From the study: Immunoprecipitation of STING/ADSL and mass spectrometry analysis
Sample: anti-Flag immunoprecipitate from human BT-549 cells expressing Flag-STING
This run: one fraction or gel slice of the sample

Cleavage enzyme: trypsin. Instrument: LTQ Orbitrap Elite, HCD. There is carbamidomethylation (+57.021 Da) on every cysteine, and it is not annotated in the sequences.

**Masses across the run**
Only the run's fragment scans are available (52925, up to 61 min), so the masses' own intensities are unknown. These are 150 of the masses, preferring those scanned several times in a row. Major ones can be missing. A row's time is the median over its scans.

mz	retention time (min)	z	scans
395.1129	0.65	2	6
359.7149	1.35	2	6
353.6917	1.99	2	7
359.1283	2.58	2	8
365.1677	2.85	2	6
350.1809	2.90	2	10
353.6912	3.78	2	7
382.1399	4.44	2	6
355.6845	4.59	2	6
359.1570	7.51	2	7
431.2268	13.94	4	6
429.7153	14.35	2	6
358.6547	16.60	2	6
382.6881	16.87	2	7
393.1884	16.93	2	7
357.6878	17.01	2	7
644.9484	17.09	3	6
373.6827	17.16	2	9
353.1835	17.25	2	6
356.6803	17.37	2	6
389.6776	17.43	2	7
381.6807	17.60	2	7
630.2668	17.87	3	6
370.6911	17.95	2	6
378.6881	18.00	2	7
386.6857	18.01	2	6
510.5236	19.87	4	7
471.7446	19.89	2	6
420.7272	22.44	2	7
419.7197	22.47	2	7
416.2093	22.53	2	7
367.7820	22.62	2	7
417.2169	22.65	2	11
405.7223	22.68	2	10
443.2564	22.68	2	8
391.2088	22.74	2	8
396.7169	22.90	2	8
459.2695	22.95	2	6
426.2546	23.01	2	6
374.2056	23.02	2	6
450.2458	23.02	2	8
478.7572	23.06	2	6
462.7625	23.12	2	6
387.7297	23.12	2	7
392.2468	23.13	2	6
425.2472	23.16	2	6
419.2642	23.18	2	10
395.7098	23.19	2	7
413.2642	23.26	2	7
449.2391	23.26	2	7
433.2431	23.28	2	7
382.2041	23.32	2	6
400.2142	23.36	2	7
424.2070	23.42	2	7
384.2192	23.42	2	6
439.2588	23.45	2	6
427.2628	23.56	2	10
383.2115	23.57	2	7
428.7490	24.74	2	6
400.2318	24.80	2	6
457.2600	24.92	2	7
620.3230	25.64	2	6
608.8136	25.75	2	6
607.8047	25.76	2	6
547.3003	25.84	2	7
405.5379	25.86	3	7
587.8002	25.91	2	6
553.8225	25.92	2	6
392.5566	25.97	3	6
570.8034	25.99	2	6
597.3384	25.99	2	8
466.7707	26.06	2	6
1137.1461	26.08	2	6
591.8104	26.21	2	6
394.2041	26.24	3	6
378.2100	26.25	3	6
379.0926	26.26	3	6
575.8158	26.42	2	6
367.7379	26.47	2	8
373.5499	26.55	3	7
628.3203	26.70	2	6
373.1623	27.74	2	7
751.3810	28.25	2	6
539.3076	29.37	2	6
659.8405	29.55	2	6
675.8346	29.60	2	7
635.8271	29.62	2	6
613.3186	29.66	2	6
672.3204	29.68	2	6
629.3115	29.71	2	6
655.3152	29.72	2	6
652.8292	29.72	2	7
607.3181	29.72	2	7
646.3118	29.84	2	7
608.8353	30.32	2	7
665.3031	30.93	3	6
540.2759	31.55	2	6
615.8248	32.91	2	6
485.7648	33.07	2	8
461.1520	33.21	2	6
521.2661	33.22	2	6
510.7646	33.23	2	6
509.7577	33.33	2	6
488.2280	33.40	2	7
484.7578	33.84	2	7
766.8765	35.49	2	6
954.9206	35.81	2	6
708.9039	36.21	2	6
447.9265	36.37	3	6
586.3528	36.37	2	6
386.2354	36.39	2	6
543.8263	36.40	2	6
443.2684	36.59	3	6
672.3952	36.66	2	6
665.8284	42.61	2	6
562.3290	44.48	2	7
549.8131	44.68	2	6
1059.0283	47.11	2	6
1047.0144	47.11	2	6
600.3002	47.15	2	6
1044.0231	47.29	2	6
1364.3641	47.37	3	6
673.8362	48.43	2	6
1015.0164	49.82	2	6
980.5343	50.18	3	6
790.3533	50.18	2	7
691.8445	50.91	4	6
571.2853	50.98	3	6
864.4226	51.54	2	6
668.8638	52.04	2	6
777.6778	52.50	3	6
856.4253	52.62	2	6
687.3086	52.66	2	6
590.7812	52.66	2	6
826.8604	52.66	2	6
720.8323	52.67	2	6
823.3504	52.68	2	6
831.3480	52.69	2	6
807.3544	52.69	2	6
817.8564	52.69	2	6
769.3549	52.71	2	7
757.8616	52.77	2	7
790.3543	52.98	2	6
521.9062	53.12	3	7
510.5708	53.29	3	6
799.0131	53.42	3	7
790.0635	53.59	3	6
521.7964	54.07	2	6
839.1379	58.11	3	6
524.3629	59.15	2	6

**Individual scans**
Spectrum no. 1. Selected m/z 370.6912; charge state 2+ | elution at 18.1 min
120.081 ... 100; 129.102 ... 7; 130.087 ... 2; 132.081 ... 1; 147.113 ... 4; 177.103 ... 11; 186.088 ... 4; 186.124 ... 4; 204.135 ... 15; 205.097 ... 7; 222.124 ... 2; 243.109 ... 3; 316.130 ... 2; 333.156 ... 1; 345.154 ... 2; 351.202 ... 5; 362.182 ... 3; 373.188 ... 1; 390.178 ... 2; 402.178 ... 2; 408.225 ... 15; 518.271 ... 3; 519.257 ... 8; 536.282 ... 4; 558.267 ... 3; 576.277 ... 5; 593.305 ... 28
Identified fragments: 147.11: y(1); 204.14: y(2); 351.20: y(3); 408.23: y(4); 536.28: y(5); 593.31: y(6); 205.10: b(2); 333.16: b(3); 390.18: b(4); 129.10: y(1)-H2O; 130.09: y(1)-NH3; 186.12: y(2)-H2O; 519.26: y(5)-NH3; 576.28: y(6)-NH3; 316.13: b(3)-NH3; 177.10: a(2); 362.18: a(4); 186.09: internal GQ; 243.11: internal GQG; 120.08: F immonium
Peptide: FGQGFGK, confident

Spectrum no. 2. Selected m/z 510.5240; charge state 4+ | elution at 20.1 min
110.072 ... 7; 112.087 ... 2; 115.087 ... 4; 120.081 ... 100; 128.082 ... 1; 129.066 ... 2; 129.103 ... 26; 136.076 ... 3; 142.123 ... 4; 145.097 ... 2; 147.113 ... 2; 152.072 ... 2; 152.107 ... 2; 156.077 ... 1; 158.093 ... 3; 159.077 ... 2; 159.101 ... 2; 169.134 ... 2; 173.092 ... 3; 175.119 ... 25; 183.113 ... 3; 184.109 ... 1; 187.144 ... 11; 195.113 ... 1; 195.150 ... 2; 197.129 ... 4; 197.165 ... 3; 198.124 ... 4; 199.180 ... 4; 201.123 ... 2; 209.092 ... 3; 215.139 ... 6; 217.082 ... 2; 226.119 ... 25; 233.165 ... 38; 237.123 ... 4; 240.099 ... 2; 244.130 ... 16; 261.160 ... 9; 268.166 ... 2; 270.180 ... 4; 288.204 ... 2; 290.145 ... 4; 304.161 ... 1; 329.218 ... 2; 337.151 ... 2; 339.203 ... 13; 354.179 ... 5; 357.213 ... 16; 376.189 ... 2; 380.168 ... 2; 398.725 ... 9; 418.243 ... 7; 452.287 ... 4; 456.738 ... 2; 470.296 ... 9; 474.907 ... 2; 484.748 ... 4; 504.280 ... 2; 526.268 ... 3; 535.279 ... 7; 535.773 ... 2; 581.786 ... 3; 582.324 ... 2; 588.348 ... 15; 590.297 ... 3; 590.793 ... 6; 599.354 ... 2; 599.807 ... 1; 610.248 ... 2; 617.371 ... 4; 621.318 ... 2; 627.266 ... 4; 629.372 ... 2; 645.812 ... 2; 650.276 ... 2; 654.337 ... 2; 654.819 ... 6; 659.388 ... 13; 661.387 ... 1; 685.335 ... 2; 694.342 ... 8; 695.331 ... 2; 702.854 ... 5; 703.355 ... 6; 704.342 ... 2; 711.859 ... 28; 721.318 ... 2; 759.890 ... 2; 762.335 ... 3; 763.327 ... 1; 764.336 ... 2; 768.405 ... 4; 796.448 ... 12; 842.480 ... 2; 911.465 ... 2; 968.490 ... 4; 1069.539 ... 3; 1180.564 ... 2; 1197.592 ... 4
Identified fragments: 175.12: y(1); 290.15: y(2); 418.24: y(3); 588.35: y(5); 659.39: y(6); 796.45: y(7); 398.73: y(7)²⁺; 911.47: y(8); 968.49: y(9); 484.75: y(9)²⁺; 1069.54: y(10); 535.28: y(10)²⁺; 1197.59: y(11); 711.86: y(13)²⁺; 474.91: y(13)³⁺; 768.41: y(14)²⁺; 261.16: b(2); 376.19: b(3); 504.28: b(4); 617.37: b(5); 842.48: b(7); 158.09: y(1)-NH3; 526.27: y(10)-H2O²⁺; 1180.56: y(11)-NH3; 590.30: y(11)-H2O²⁺; 590.79: y(11)-NH3²⁺; 654.34: y(12)-H2O²⁺; 654.82: y(12)-NH3²⁺; 702.85: y(13)-H2O²⁺; 703.36: y(13)-NH3²⁺; 759.89: y(14)-NH3²⁺; 244.13: b(4)-NH3²⁺; 599.35: b(5)-H2O; 233.17: a(2); 129.07: internal AG; 159.08: internal TG; 198.12: internal PQ-CO; 226.12: internal PQ; 339.20: internal LPQ; 354.18: internal PQQ; 357.21: internal LDK; 470.30: internal LDKL; 110.07: H immonium; 112.09: R-NH3 immonium; 120.08: F immonium
Peptide: FLDKLPQQTGDHAGIKDR, confident

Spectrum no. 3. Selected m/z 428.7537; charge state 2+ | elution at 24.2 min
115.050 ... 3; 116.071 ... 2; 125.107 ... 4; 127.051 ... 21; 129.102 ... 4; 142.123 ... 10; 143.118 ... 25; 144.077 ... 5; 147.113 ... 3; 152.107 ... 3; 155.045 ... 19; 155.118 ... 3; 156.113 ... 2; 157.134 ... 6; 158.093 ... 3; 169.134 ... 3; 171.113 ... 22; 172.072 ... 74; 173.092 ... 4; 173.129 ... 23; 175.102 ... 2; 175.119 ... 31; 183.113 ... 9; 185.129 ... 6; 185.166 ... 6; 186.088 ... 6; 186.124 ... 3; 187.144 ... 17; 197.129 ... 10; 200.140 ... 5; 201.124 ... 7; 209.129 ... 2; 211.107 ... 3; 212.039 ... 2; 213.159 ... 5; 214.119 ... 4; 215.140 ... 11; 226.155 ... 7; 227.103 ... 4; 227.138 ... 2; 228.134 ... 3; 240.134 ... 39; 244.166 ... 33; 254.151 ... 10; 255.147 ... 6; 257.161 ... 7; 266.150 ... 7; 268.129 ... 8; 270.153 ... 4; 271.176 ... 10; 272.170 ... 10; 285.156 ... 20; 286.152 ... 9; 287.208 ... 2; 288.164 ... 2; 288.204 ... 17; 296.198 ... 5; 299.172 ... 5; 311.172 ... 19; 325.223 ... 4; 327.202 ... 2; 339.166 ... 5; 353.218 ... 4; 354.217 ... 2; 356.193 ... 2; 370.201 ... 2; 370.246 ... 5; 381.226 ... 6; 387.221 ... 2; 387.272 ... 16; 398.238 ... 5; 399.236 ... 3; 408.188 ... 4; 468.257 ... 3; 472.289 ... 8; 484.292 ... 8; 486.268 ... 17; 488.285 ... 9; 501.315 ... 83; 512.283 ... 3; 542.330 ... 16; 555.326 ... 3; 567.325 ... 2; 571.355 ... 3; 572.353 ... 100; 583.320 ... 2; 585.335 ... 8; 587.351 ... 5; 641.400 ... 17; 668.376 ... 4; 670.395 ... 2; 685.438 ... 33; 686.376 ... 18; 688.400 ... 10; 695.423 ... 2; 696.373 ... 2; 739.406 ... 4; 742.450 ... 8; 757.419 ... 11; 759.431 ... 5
Identified fragments: 175.12: y(1); 288.20: y(2); 387.27: y(3); 501.32: y(4); 572.35: y(5); 685.44: y(6); 172.07: b(2); 285.16: b(3); 356.19: b(4); 158.09: y(1)-NH3; 271.18: y(2)-NH3; 370.25: y(3)-NH3; 484.29: y(4)-NH3; 555.33: y(5)-NH3; 155.05: b(2)-NH3; 268.13: b(3)-NH3; 339.17: b(4)-NH3; 144.08: a(2); 257.16: a(3); 157.13: internal LA-CO; 185.13: internal LA; 185.17: internal VI-CO; 186.09: internal AN; 186.12: internal NV-CO; 200.14: internal NL-CO; 213.16: internal VI; 214.12: internal NV; 228.13: internal NL; 299.17: internal NLA; 327.20: internal NVI; 398.24: internal LANV
Peptide: GNLANVIR, confident

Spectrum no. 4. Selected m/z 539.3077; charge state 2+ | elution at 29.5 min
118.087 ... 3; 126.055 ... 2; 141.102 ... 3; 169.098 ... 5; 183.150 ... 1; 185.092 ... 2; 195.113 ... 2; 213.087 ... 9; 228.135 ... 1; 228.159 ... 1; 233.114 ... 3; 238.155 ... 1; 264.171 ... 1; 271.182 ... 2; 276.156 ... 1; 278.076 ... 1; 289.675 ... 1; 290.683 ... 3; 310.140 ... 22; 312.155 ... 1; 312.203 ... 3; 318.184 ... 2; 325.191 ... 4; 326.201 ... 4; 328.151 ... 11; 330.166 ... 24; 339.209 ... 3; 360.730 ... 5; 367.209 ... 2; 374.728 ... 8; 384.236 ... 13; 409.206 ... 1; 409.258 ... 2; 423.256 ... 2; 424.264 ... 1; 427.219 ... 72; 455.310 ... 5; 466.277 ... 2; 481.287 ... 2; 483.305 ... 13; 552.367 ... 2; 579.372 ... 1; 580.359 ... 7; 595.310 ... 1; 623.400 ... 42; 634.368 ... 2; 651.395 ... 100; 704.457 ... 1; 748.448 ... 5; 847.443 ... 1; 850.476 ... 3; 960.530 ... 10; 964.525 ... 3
Identified fragments: 118.09: y(1); 233.11: y(2); 330.17: y(3); 427.22: y(4); 595.31: y(6); 850.48: y(8); 964.53: y(9); 228.14: b(2); 384.24: b(3); 483.31: b(4); 580.36: b(5); 290.68: b(5)²⁺; 651.40: b(6); 326.20: b(6)²⁺; 748.45: b(7); 374.73: b(7)²⁺; 423.26: b(8)²⁺; 960.53: b(9); 312.16: y(3)-H2O; 409.21: y(4)-H2O; 367.21: b(3)-NH3; 466.28: b(4)-NH3; 634.37: b(6)-NH3; 455.31: a(4); 623.40: a(6); 141.10: internal PA-CO; 169.10: internal PA; 185.09: internal PD-CO; 195.11: internal PP; 213.09: internal PD; 310.14: internal PPD; 424.26: internal RVPA
Peptide: LNRVPAPPDV, confident

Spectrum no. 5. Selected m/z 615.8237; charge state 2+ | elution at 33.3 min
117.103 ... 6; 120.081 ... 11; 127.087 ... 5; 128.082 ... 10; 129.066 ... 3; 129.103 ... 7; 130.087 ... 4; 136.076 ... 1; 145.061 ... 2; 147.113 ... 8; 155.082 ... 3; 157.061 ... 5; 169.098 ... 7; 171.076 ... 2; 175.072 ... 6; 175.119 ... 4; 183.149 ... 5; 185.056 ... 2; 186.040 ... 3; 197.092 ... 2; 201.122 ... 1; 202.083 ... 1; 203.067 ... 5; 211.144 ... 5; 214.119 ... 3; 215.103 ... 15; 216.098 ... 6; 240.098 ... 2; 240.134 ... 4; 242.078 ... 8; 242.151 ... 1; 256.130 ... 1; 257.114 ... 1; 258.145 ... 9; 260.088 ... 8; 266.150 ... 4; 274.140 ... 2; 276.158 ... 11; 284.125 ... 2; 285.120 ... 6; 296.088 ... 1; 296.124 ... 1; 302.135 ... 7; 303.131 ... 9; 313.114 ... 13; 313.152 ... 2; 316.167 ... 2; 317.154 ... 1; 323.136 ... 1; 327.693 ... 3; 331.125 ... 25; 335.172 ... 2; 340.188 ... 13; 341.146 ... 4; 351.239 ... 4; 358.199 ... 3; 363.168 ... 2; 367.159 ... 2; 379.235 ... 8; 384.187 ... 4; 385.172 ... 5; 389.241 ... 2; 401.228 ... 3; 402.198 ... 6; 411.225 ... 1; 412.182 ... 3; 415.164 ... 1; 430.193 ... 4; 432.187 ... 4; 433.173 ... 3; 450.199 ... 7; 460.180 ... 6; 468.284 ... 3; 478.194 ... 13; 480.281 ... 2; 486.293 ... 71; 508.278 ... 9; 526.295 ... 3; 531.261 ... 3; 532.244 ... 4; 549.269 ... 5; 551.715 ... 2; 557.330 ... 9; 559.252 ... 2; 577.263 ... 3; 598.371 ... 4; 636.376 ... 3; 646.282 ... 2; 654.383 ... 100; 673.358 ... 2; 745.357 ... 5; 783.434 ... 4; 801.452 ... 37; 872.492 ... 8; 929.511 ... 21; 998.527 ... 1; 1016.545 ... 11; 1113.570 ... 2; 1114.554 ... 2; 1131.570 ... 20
Identified fragments: 147.11: y(1); 276.16: y(2); 389.24: y(3); 486.29: y(4); 557.33: y(5); 654.38: y(6); 327.69: y(6)²⁺; 801.45: y(7); 401.23: y(7)²⁺; 872.49: y(8); 929.51: y(9); 1016.55: y(10); 1131.57: y(11); 215.10: b(2); 302.14: b(3); 430.19: b(5); 577.26: b(6); 745.36: b(8); 129.10: y(1)-H2O; 130.09: y(1)-NH3; 258.15: y(2)-H2O; 468.28: y(4)-H2O; 636.38: y(6)-H2O; 783.43: y(7)-H2O; 998.53: y(10)-H2O; 1113.57: y(11)-H2O; 197.09: b(2)-H2O; 284.13: b(3)-H2O; 341.15: b(4)-H2O; 412.18: b(5)-H2O; 559.25: b(6)-H2O; 274.14: a(3); 402.20: a(5); 549.27: a(6); 129.07: internal GA; 145.06: internal SG; 169.10: internal PA; 175.07: internal N[Deamidated]S-CO; 183.15: internal PI-CO; 185.06: internal N[Deamidated]S-H2O; 203.07: internal N[Deamidated]S; 211.14: internal PI; 216.10: internal SGA; 242.08: internal N[Deamidated]SG-H2O; 260.09: internal N[Deamidated]SG; 266.15: internal PAP; 316.17: internal AFP; 331.13: internal N[Deamidated]SGA; 340.19: internal PIE; 363.17: internal SGAF; 379.24: internal PAPI; 411.23: internal APIE; 508.28: internal PAPIE; 120.08: F immonium
Peptide: VN[Deamidated]SGAFPAPIEK, confident

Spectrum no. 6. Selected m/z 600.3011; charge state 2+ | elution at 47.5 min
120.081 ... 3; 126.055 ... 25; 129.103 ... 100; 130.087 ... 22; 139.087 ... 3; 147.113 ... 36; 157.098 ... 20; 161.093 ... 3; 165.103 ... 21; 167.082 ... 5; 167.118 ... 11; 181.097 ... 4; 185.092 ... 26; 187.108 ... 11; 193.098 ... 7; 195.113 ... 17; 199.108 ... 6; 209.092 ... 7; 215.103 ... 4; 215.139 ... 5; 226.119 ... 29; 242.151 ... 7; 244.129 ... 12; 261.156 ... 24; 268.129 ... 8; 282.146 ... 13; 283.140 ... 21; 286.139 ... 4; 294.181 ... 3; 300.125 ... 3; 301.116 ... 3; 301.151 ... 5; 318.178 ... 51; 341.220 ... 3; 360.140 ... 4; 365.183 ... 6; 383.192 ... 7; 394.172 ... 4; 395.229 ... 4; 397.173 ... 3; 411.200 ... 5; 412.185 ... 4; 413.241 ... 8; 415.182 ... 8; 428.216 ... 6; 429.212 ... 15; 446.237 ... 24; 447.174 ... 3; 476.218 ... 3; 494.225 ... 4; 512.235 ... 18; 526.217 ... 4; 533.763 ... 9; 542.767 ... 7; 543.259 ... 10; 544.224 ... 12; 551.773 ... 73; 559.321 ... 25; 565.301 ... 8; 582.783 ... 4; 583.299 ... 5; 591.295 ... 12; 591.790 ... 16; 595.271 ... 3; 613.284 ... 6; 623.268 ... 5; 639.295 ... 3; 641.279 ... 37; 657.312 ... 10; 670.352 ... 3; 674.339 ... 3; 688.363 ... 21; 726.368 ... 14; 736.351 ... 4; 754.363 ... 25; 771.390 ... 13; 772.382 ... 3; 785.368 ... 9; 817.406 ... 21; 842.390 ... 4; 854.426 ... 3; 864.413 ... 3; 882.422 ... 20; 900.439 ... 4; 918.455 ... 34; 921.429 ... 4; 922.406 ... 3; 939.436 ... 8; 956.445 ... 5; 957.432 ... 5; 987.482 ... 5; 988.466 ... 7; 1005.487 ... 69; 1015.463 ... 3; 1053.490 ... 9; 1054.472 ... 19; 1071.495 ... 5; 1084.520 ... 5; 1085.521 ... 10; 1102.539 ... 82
Identified fragments: 147.11: y(1); 261.16: y(2); 318.18: y(3); 446.24: y(4); 559.32: y(5); 688.36: y(6); 817.41: y(7); 918.46: y(8); 1005.49: y(9); 1102.54: y(10); 551.77: y(10)²⁺; 195.11: b(2); 282.15: b(3); 383.19: b(4); 512.24: b(5); 641.28: b(6); 754.36: b(7); 882.42: b(8); 939.44: b(9); 1053.49: b(10); 129.10: y(1)-H2O; 130.09: y(1)-NH3; 244.13: y(2)-NH3; 301.15: y(3)-NH3; 429.21: y(4)-NH3; 670.35: y(6)-H2O; 900.44: y(8)-H2O; 987.48: y(9)-H2O; 988.47: y(9)-NH3; 1084.52: y(10)-H2O; 1085.52: y(10)-NH3; 542.77: y(10)-H2O²⁺; 543.26: y(10)-NH3²⁺; 365.18: b(4)-H2O; 494.23: b(5)-H2O; 623.27: b(6)-H2O; 736.35: b(7)-H2O; 864.41: b(8)-H2O; 921.43: b(9)-H2O; 167.12: a(2); 613.28: a(6); 726.37: a(7); 854.43: a(8); 591.30: parent-H2O²⁺; 591.79: parent-NH3²⁺; 157.10: internal PS-CO; 167.08: internal PS-H2O; 185.09: internal PS; 242.15: internal LQ; 268.13: internal PST-H2O; 286.14: internal PST; 360.14: internal TEE; 415.18: internal PSTE; 428.22: internal ELQG; 447.17: internal STEE; 544.22: internal PSTEE; 657.31: internal PSTEEL
Peptide: PPSTEELQGNK, confident

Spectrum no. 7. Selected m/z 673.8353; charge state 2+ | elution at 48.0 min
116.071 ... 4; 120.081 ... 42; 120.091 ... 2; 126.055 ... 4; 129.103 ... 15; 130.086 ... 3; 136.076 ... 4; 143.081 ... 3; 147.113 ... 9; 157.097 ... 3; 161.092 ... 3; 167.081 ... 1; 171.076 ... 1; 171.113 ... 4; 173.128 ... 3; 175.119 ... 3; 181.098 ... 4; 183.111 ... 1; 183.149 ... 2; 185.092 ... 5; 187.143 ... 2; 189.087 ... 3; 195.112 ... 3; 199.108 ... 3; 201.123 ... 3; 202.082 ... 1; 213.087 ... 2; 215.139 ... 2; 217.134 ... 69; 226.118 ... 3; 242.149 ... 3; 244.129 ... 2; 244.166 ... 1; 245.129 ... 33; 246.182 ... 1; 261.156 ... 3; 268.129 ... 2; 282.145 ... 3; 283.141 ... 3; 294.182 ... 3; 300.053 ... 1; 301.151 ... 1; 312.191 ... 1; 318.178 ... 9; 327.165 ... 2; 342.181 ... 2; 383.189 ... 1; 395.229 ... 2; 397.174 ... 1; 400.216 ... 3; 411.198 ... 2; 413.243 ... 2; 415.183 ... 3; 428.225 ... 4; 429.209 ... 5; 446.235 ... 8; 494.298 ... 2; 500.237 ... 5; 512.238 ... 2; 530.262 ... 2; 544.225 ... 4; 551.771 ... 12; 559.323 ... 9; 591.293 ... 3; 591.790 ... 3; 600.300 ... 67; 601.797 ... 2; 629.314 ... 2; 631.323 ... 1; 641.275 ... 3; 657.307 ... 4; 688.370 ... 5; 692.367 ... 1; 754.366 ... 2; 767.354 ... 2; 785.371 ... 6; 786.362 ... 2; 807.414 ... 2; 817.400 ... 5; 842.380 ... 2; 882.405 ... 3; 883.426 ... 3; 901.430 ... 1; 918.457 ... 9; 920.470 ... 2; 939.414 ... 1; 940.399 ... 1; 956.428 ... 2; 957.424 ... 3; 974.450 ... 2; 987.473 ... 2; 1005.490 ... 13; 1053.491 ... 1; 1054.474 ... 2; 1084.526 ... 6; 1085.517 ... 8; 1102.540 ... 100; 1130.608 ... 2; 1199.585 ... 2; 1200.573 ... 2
Compared with scan 6, the neutral mass is about 147.07 Da heavier. Shared peaks include that scan's y(4), y(5), y(6), y(7), y(8), y(9), y(10) and y(10)²⁺. Shifted by that mass: scan 6's b(2) to 342.18 (b(3) here), b(3) to 429.21 (b(4) here), b(4) to 530.26 (b(5) here), b(7) to 901.43 (b(8) here), b(10) to 1200.57 (b(11) here).
Identified fragments: 147.11: y(1); 261.16: y(2); 318.18: y(3); 446.24: y(4); 559.32: y(5); 688.37: y(6); 817.40: y(7); 918.46: y(8); 1005.49: y(9); 1102.54: y(10); 551.77: y(10)²⁺; 1199.59: y(11); 600.30: y(11)²⁺; 245.13: b(2); 342.18: b(3); 429.21: b(4); 530.26: b(5); 901.43: b(8); 1200.57: b(11); 129.10: y(1)-H2O; 130.09: y(1)-NH3; 244.13: y(2)-NH3; 301.15: y(3)-NH3; 428.23: y(4)-H2O; 987.47: y(9)-H2O; 1084.53: y(10)-H2O; 1085.52: y(10)-NH3; 591.29: y(11)-H2O²⁺; 591.79: y(11)-NH3²⁺; 411.20: b(4)-H2O; 883.43: b(8)-H2O; 217.13: a(2); 157.10: internal PS-CO; 161.09: internal ST-CO; 167.08: internal PS-H2O; 171.08: internal ST-H2O; 185.09: internal PS; 189.09: internal ST; 195.11: internal PP; 242.15: internal LQ; 282.15: internal PPS; 415.18: internal PSTE; 500.24: internal EELQ; 512.24: internal PPSTE; 544.23: internal PSTEE; 641.28: internal PPSTEE; 657.31: internal PSTEEL; 120.08: F immonium
Peptide: FPPSTEELQGNK, confident

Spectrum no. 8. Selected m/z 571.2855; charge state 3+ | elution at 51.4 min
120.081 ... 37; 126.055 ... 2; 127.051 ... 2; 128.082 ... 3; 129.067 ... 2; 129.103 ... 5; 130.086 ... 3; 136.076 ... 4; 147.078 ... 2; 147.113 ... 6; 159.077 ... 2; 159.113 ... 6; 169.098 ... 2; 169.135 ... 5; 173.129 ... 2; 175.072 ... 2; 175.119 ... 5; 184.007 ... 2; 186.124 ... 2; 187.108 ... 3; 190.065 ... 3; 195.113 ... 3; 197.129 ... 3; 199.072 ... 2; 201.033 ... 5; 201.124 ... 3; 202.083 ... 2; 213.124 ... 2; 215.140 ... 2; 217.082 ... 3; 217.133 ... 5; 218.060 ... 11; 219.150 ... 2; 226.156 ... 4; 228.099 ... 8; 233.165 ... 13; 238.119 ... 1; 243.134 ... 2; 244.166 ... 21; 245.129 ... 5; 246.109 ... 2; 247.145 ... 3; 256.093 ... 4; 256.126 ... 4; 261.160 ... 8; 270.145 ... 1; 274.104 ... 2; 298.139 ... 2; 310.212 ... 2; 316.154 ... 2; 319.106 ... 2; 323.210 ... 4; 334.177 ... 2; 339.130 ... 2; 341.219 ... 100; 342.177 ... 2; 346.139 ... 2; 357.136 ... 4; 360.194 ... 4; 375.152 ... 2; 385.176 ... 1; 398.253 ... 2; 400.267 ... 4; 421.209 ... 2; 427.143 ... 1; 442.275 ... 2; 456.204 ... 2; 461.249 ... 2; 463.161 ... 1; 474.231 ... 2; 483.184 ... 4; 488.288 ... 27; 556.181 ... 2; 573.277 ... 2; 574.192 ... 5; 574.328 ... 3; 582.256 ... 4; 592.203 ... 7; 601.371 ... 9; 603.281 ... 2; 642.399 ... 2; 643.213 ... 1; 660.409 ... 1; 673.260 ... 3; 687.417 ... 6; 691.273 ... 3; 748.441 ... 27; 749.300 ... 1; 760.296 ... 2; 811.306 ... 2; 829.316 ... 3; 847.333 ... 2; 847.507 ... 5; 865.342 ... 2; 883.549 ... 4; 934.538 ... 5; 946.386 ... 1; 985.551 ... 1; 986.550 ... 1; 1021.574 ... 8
Identified fragments: 147.11: y(1); 244.17: y(2); 341.22: y(3); 488.29: y(4); 601.37: y(5); 748.44: y(6); 847.51: y(7); 934.54: y(8); 1021.57: y(9); 218.06: b(2); 319.11: b(3); 463.16: b(5); 592.20: b(6); 691.27: b(7); 865.34: b(9); 129.10: y(1)-H2O; 130.09: y(1)-NH3; 226.16: y(2)-H2O; 323.21: y(3)-H2O; 574.19: b(6)-H2O; 673.26: b(7)-H2O; 760.30: b(8)-H2O; 847.33: b(9)-H2O; 946.39: b(10)-H2O; 190.07: a(2); 147.08: internal SS-CO; 159.08: internal TG; 159.11: internal VS-CO; 169.10: internal VS-H2O; 175.07: internal SS; 187.11: internal VS; 195.11: internal PP; 199.07: internal SE-H2O; 217.08: internal SE; 217.13: internal FP-CO; 219.15: internal VF-CO; 228.10: internal TGS-H2O; 233.17: internal FI-CO; 245.13: internal FP; 246.11: internal TGS; 247.15: internal VF; 256.09: internal GSE-H2O; 261.16: internal FI; 274.10: internal GSE; 298.14: internal SEV-H2O; 316.15: internal SEV; 334.18: internal SVF; 375.15: internal TGSE; 421.21: internal SSVF; 120.08: F immonium
Peptide: GCTGSEVSSVFIFPPK, confident

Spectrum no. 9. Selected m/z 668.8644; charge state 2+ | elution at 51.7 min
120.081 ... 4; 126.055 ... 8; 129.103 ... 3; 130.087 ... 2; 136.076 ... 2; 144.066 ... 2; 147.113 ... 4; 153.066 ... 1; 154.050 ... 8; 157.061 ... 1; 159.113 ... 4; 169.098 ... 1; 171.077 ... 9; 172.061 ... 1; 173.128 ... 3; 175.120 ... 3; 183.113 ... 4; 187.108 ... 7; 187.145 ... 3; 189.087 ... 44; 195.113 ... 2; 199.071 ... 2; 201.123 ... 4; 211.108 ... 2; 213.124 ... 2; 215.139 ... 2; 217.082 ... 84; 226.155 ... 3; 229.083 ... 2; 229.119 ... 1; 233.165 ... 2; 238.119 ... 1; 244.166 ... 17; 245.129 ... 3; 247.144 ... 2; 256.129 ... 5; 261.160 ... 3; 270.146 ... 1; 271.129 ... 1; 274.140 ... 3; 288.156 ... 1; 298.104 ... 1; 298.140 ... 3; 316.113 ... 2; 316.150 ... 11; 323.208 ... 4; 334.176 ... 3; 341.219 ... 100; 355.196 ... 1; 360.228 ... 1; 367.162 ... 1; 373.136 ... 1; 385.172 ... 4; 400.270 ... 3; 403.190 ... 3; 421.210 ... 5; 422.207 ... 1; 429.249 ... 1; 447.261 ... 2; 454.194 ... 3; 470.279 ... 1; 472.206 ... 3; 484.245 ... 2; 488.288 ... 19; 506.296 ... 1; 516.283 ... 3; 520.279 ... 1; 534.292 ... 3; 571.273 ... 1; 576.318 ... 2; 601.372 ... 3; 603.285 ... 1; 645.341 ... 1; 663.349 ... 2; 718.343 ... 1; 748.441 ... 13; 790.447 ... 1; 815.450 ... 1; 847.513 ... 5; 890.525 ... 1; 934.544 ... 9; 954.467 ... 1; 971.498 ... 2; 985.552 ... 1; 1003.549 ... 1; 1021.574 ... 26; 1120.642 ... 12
Compared with scan 8, the neutral mass is about 375.12 Da lighter. Recurring here: that scan's y(2), y(3), y(4), y(5), y(6), y(7), y(8) and y(9). Moved by the same mass: scan 8's b(6) to 217.08 (b(2) here), b(7) to 316.15 (b(3) here).
Identified fragments: 147.11: y(1); 244.17: y(2); 341.22: y(3); 488.29: y(4); 601.37: y(5); 748.44: y(6); 847.51: y(7); 934.54: y(8); 1021.57: y(9); 1120.64: y(10); 217.08: b(2); 316.15: b(3); 129.10: y(1)-H2O; 130.09: y(1)-NH3; 226.16: y(2)-H2O; 323.21: y(3)-H2O; 470.28: y(4)-H2O; 199.07: b(2)-H2O; 298.14: b(3)-H2O; 385.17: b(4)-H2O; 472.21: b(5)-H2O; 571.27: b(6)-H2O; 718.34: b(7)-H2O; 189.09: a(2); 288.16: a(3); 159.11: internal VS-CO; 169.10: internal VS-H2O; 187.11: internal VS; 195.11: internal PP; 201.12: internal EV-CO; 211.11: internal EV-H2O; 229.12: internal EV; 233.17: internal FI-CO; 245.13: internal FP; 247.14: internal VF; 256.13: internal VSS-H2O; 261.16: internal FI; 274.14: internal VSS; 334.18: internal SVF; 360.23: internal VFI; 421.21: internal SSVF; 447.26: internal SVFI; 120.08: F immonium
Peptide: SEVSSVFIFPPK, confident

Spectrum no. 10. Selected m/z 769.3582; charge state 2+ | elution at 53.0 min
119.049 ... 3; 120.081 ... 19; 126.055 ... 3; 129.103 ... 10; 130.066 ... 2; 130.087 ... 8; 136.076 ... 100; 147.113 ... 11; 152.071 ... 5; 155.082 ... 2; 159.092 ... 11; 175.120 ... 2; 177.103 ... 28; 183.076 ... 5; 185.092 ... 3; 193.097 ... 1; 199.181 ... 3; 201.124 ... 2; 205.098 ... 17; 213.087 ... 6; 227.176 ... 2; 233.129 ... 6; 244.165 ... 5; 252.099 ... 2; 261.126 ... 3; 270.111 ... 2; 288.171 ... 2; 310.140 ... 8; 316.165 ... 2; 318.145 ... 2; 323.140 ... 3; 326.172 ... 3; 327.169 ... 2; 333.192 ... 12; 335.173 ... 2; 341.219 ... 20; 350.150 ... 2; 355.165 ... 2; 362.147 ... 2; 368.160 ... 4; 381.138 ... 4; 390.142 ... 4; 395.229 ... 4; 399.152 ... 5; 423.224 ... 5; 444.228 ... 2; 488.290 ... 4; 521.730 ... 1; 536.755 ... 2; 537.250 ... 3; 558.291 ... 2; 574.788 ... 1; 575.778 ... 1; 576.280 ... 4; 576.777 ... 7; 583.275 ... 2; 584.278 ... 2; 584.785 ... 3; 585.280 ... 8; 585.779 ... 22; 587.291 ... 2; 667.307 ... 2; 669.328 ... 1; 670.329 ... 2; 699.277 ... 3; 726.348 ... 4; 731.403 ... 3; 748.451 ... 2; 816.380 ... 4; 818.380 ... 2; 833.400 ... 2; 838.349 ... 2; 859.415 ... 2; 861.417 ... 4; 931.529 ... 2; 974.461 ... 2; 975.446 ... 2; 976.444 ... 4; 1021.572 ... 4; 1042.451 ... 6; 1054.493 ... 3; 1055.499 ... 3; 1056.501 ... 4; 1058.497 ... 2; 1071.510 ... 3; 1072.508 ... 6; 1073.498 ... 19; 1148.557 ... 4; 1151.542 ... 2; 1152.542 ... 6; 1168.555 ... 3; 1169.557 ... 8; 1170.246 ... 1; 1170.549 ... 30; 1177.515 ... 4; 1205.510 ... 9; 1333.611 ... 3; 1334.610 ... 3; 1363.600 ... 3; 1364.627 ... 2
Identified fragments: 147.11: y(1); 333.19: y(2); 726.35: y(5); 976.44: y(7); 1073.50: y(8); 537.25: y(8)²⁺; 1170.55: y(9); 585.78: y(9)²⁺; 1333.61: y(10); 667.31: y(10)²⁺; 205.10: b(2); 368.16: b(3); 699.28: b(6); 1205.51: b(10); 129.10: y(1)-H2O; 130.09: y(1)-NH3; 316.17: y(2)-NH3; 444.23: y(3)-H2O; 1152.54: y(9)-H2O; 576.78: y(9)-H2O²⁺; 350.15: b(3)-H2O; 177.10: a(2); 1177.52: a(10); 233.13: internal YP-CO; 261.13: internal YP; 120.08: F immonium; 136.08: Y immonium; 159.09: W immonium; 1334.61: y(10)+i
Peptide: GFYPPDIYTEWK with a sodium ion in place of a proton (+21.982 Da); the site is not settled, probable

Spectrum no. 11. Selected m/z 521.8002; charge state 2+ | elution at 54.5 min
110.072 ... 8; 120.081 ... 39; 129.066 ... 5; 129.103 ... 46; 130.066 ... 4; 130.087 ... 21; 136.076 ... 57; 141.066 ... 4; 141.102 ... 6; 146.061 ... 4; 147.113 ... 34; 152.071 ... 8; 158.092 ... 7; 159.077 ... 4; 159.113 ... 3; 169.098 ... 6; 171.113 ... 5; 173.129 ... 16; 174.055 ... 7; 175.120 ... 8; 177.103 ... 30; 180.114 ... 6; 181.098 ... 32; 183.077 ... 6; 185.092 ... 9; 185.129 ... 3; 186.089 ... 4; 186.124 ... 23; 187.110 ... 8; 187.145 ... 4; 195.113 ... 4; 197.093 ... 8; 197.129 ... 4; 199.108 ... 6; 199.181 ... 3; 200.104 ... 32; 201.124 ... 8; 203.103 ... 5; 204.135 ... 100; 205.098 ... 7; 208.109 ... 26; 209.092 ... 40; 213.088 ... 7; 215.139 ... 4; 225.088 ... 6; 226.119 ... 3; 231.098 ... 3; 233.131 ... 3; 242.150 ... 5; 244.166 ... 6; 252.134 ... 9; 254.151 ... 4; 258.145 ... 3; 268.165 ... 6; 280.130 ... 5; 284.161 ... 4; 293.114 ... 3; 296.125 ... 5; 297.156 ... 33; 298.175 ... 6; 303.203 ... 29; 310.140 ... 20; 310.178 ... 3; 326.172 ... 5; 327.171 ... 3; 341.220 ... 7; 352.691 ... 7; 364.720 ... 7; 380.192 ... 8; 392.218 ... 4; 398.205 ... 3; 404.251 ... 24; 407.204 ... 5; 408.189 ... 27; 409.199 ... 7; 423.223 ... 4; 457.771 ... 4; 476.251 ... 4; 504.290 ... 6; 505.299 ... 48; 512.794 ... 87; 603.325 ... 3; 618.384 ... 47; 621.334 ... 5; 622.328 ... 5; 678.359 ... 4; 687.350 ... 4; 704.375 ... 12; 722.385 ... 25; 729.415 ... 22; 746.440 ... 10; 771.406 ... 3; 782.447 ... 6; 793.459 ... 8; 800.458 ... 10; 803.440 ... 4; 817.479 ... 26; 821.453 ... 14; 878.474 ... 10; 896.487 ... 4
Identified fragments: 147.11: y(1); 204.14: y(2); 303.20: y(3); 404.25: y(4); 505.30: y(5); 618.38: y(6); 746.44: y(7); 817.48: y(8); 457.77: y(9)²⁺; 226.12: b(2); 297.16: b(3); 896.49: b(9); 129.10: y(1)-H2O; 130.09: y(1)-NH3; 186.12: y(2)-H2O; 187.11: y(2)-NH3; 729.42: y(7)-NH3; 364.72: y(7)-H2O²⁺; 800.46: y(8)-NH3; 208.11: b(2)-H2O; 209.09: b(2)-NH3; 280.13: b(3)-NH3; 407.20: b(4)-H2O; 408.19: b(4)-NH3; 621.33: b(6)-H2O; 722.39: b(7)-H2O; 821.45: b(8)-H2O; 878.47: b(9)-H2O; 512.79: parent-H2O²⁺; 141.10: internal PA-CO; 169.10: internal PA; 173.13: internal TV-CO; 185.09: internal TT-H2O; 187.15: internal LT-CO; 197.13: internal LT-H2O; 200.10: internal AQ; 201.12: internal TV; 203.10: internal TT; 215.14: internal LT; 242.15: internal QL; 258.15: internal TVG
Peptide: QPAQLTTVGK, confident

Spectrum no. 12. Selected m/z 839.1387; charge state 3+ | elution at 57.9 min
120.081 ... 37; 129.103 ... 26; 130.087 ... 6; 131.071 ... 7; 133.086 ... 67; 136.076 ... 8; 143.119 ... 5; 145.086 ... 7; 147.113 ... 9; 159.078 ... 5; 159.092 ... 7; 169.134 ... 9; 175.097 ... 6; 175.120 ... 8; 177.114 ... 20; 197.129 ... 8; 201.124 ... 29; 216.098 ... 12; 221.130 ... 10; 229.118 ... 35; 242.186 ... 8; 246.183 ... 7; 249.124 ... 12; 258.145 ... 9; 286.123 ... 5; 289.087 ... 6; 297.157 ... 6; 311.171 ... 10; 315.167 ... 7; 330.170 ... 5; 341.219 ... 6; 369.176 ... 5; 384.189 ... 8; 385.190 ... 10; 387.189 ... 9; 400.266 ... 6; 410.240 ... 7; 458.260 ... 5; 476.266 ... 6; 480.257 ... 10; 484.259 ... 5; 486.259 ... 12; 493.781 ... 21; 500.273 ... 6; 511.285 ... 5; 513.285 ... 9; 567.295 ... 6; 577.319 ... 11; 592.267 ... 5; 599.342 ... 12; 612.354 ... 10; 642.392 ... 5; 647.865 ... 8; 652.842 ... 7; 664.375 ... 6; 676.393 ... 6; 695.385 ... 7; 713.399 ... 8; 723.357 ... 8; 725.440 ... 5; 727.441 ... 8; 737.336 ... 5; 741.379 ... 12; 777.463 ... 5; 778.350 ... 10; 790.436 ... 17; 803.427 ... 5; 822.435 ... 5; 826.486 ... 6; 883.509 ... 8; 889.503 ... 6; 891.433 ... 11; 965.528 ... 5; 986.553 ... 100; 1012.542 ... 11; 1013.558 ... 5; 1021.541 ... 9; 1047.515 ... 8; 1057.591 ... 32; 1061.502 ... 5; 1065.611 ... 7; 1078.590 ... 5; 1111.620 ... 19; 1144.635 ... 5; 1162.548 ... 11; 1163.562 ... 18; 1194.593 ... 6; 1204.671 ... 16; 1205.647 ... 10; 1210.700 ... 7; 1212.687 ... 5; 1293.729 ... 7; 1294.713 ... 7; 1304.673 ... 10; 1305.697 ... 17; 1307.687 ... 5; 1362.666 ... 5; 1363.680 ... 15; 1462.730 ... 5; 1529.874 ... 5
Identified fragments: 147.11: y(1); 246.18: y(2); 476.27: y(4); 577.32: y(5); 676.39: y(6); 790.44: y(7); 889.50: y(8); 986.55: y(9); 493.78: y(9)²⁺; 1057.59: y(10); 1204.67: y(11); 1305.70: y(12); 229.12: b(2); 330.17: b(3); 387.19: b(4); 486.26: b(5); 599.34: b(6); 727.44: b(7); 1012.54: b(10); 1111.62: b(11); 1210.70: b(12); 129.10: y(1)-H2O; 130.09: y(1)-NH3; 458.26: y(4)-H2O; 369.18: b(4)-H2O; 1293.73: b(13)-H2O; 1294.71: b(13)-NH3; 647.87: b(13)-NH3²⁺; 201.12: a(2); 159.08: internal TG; 169.13: internal PV-CO; 197.13: internal PV; 221.13: internal TF-CO; 242.19: internal LK; 249.12: internal TF; 258.15: internal TGV; 286.12: internal PGM; 297.16: internal NVT-H2O; 311.17: internal PVN; 315.17: internal NVT; 385.19: internal PGMV; 410.24: internal PVNV; 484.26: internal PGMVV; 511.29: internal PVNVT; 120.08: F immonium
Peptide: VETGVLKPGMVVTFAPVNVTTEVK, confident

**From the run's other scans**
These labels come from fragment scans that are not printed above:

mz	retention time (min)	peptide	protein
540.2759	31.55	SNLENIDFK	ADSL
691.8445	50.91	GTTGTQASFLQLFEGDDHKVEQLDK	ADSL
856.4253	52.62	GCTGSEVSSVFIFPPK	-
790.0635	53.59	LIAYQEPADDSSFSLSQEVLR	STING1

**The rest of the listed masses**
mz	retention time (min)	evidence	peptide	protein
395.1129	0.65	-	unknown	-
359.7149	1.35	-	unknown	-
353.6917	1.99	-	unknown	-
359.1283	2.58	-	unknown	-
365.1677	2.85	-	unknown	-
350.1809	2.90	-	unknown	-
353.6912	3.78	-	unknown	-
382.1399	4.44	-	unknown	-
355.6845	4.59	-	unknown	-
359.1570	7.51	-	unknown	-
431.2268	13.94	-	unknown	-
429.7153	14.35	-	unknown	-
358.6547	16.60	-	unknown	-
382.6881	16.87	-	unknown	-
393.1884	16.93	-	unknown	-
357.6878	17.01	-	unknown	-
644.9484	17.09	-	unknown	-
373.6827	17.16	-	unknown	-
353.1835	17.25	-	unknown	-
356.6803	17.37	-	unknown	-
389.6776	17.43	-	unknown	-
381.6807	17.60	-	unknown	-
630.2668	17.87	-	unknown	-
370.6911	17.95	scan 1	FGQGFGK	STEEP1
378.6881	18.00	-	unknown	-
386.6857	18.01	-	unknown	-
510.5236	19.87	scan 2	FLDKLPQQTGDHAGIKDR	STING1
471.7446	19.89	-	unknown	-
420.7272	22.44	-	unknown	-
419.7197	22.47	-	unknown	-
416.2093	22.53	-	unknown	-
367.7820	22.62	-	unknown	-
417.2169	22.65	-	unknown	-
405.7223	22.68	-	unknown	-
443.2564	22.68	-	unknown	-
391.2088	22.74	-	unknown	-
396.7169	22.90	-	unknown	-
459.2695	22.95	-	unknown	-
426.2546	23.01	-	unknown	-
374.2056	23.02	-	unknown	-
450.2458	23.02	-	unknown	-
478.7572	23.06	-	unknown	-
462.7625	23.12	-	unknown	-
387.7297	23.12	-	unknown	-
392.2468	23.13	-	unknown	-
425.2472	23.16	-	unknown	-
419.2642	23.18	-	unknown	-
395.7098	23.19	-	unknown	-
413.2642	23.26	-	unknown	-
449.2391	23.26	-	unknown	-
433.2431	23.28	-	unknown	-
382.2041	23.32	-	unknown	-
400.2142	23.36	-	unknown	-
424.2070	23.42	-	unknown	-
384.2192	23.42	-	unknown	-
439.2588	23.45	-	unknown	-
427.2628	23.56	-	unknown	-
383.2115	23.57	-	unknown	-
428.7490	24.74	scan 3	GNLANVIR	SLC25A5 (or a close relative)
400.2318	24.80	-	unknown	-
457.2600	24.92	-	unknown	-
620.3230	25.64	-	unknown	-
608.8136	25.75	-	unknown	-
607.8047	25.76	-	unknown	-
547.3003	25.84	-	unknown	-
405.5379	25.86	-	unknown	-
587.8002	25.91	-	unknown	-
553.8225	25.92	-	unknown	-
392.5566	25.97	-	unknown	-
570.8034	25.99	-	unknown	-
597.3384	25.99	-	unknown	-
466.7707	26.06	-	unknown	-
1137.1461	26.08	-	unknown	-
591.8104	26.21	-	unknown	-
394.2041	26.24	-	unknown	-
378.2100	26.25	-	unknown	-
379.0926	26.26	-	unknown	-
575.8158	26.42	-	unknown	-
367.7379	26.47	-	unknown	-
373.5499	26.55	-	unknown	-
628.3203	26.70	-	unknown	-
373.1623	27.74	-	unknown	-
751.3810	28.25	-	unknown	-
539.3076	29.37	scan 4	LNRVPAPPDV	IKBKE
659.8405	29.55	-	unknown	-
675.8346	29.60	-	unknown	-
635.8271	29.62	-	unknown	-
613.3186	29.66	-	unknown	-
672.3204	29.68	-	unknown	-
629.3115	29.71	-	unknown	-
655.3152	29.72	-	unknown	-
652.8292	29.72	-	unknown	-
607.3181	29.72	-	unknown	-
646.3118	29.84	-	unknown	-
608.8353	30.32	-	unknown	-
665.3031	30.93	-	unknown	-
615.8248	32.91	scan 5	VN[Deamidated]SGAFPAPIEK	-
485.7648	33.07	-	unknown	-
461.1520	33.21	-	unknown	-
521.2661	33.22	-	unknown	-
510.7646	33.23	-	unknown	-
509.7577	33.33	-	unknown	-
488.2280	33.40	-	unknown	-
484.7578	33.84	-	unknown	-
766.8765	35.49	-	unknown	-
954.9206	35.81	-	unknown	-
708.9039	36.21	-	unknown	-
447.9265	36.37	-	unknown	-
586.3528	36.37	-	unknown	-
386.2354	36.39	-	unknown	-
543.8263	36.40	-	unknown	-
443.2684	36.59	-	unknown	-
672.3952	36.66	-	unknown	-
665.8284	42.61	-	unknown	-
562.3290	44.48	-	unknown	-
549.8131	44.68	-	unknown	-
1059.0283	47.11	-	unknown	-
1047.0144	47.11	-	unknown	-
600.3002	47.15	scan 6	PPSTEELQGNK	-
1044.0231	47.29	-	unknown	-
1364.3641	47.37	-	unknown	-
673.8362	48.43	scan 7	FPPSTEELQGNK	-
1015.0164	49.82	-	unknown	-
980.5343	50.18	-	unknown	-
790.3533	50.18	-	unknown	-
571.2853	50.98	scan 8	GCTGSEVSSVFIFPPK	-
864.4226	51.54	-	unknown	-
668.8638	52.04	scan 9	SEVSSVFIFPPK	-
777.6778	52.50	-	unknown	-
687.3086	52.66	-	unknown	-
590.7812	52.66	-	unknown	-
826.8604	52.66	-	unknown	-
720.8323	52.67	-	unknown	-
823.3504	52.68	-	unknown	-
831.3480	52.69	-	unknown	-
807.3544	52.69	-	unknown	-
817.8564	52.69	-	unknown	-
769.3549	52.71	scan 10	GFYPPDIYTEWK plus a sodium ion in place of a proton (+21.982 Da), site not determined	-
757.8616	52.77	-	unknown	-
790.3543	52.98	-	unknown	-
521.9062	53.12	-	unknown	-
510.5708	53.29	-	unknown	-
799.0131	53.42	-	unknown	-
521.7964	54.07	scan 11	QPAQLTTVGK	ADSL
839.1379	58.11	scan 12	VETGVLKPGMVVTFAPVNVTTEVK	EEF1A1 (or a close relative)
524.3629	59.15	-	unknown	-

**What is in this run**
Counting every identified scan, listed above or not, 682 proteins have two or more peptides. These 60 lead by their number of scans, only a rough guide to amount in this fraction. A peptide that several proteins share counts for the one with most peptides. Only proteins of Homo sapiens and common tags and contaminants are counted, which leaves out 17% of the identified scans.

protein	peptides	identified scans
Stimulator of interferon genes protein (STING1, Q86WV6)	104	396
Adenylosuccinate lyase (ADSL, P30566)	103	343
STING ER exit protein (STEEP1, Q9H5V9)	19	106
Tubulin beta chain (TUBB, P07437)	31	89
Inhibitor of nuclear factor kappa-B kinase subunit epsilon (IKBKE, Q14164)	52	84
Elongation factor 2 (EEF2, P13639)	38	68
Heat shock cognate 71 kDa protein (HSPA8, P11142)	33	63
Elongation factor 1-alpha 1 (EEF1A1, P68104) (or a close relative)	27	61
Actin, cytoplasmic 2 (ACTG1, P63261)	23	55
Vimentin (VIM, P08670)	37	53
Sarcoplasmic/endoplasmic reticulum calcium ATPase 2 (ATP2A2, P16615)	38	52
Stress-70 protein, mitochondrial (HSPA9, P38646)	34	51
ADP/ATP translocase 2 (SLC25A5, P05141)	27	51
Tubulin alpha-1A chain (TUBA1A, Q71U36) (or a close relative)	20	49
Heat shock protein HSP 90-beta (HSP90AB1, P08238)	29	47
Serine/threonine-protein kinase TBK1 (TBK1, Q9UHD2)	32	46
Endoplasmic reticulum chaperone BiP (HSPA5, P11021)	30	43
Exportin-2 (CSE1L, P55060)	29	42
Importin-5 (IPO5, O00410)	30	41
Exportin-1 (XPO1, O14980)	26	40
60 kDa heat shock protein, mitochondrial (HSPD1, P10809)	24	36
Dolichyl-diphosphooligosaccharide--protein glycosyltransferase subunit 1 (RPN1, P04843)	27	35
Heat shock 70 kDa protein 1A (HSPA1A, P0DMV8)	21	35
ATP synthase F(1) complex subunit alpha, mitochondrial (ATP5F1A, P25705)	22	34
Sodium/potassium-transporting ATPase subunit alpha-1 (ATP1A1, P05023)	25	32
Proteasome subunit alpha type-1 (PSMA1, P25786)	18	32
Albumin (ALB, P02769, Bos taurus), a common contaminant	24	31
Importin subunit beta-1 (KPNB1, Q14974)	22	31
Non-selective voltage-gated ion channel VDAC2 (VDAC2, P45880)	14	31
Histone H4 (H4C1, P62805)	13	31
Transportin-1 (TNPO1, Q92973)	20	30
Trypsin (P00761, Sus scrofa), a common contaminant	6	30
Heterogeneous nuclear ribonucleoprotein M (HNRNPM, P52272)	23	29
Pyruvate kinase PKM (PKM, P14618)	22	29
ATP synthase F(1) complex subunit beta, mitochondrial (ATP5F1B, P06576)	20	29
Keratin, type II cytoskeletal 1 (KRT1, P04264), a common contaminant	20	27
Small ribosomal subunit protein uS3 (RPS3, P23396)	18	27
Cullin-associated NEDD8-dissociated protein 1 (CAND1, Q86VP6)	22	25
Proteasome subunit alpha type-6 (PSMA6, P60900)	18	25
Glyceraldehyde-3-phosphate dehydrogenase (GAPDH, P04406)	16	25
Proteasome subunit beta type-2 (PSMB2, P49721)	15	25
Protein CIP2A (CIP2A, Q8TCG1)	22	23
Vesicle-fusing ATPase (NSF, P46459)	18	23
Nucleolin (NCL, P19338)	21	22
Keratin, type I cytoskeletal 10 (KRT10, P13645), a common contaminant	20	22
Alpha-enolase (ENO1, P06733)	17	22
Peroxiredoxin-1 (PRDX1, Q06830)	15	22
Proteasome subunit alpha type-3 (PSMA3, P25788)	12	22
T-complex protein 1 subunit delta (CCT4, P50991)	18	21
Serine/threonine-protein phosphatase 2A 65 kDa regulatory subunit A alpha isoform (PPP2R1A, P30153)	17	21
Solute carrier family 25 member 3 (SLC25A3, Q00325)	13	21
Electrogenic aspartate/glutamate antiporter SLC25A13, mitochondrial (SLC25A13, Q9UJS0)	16	20
Probable ATP-dependent RNA helicase DDX5 (DDX5, P17844)	16	20
T-complex protein 1 subunit eta (CCT7, Q99832)	16	20
Eukaryotic initiation factor 4A-I (EIF4A1, P60842)	15	20
Prohibitin-2 (PHB2, Q99623)	15	20
Proteasome subunit alpha type-2 (PSMA2, P25787)	13	20
Proteasome subunit alpha type-5 (PSMA5, P28066)	11	20
Large ribosomal subunit protein uL4 (RPL4, P36578)	15	19
eIF5-mimic protein 1 (BZW2, Q9Y6E2)	14	19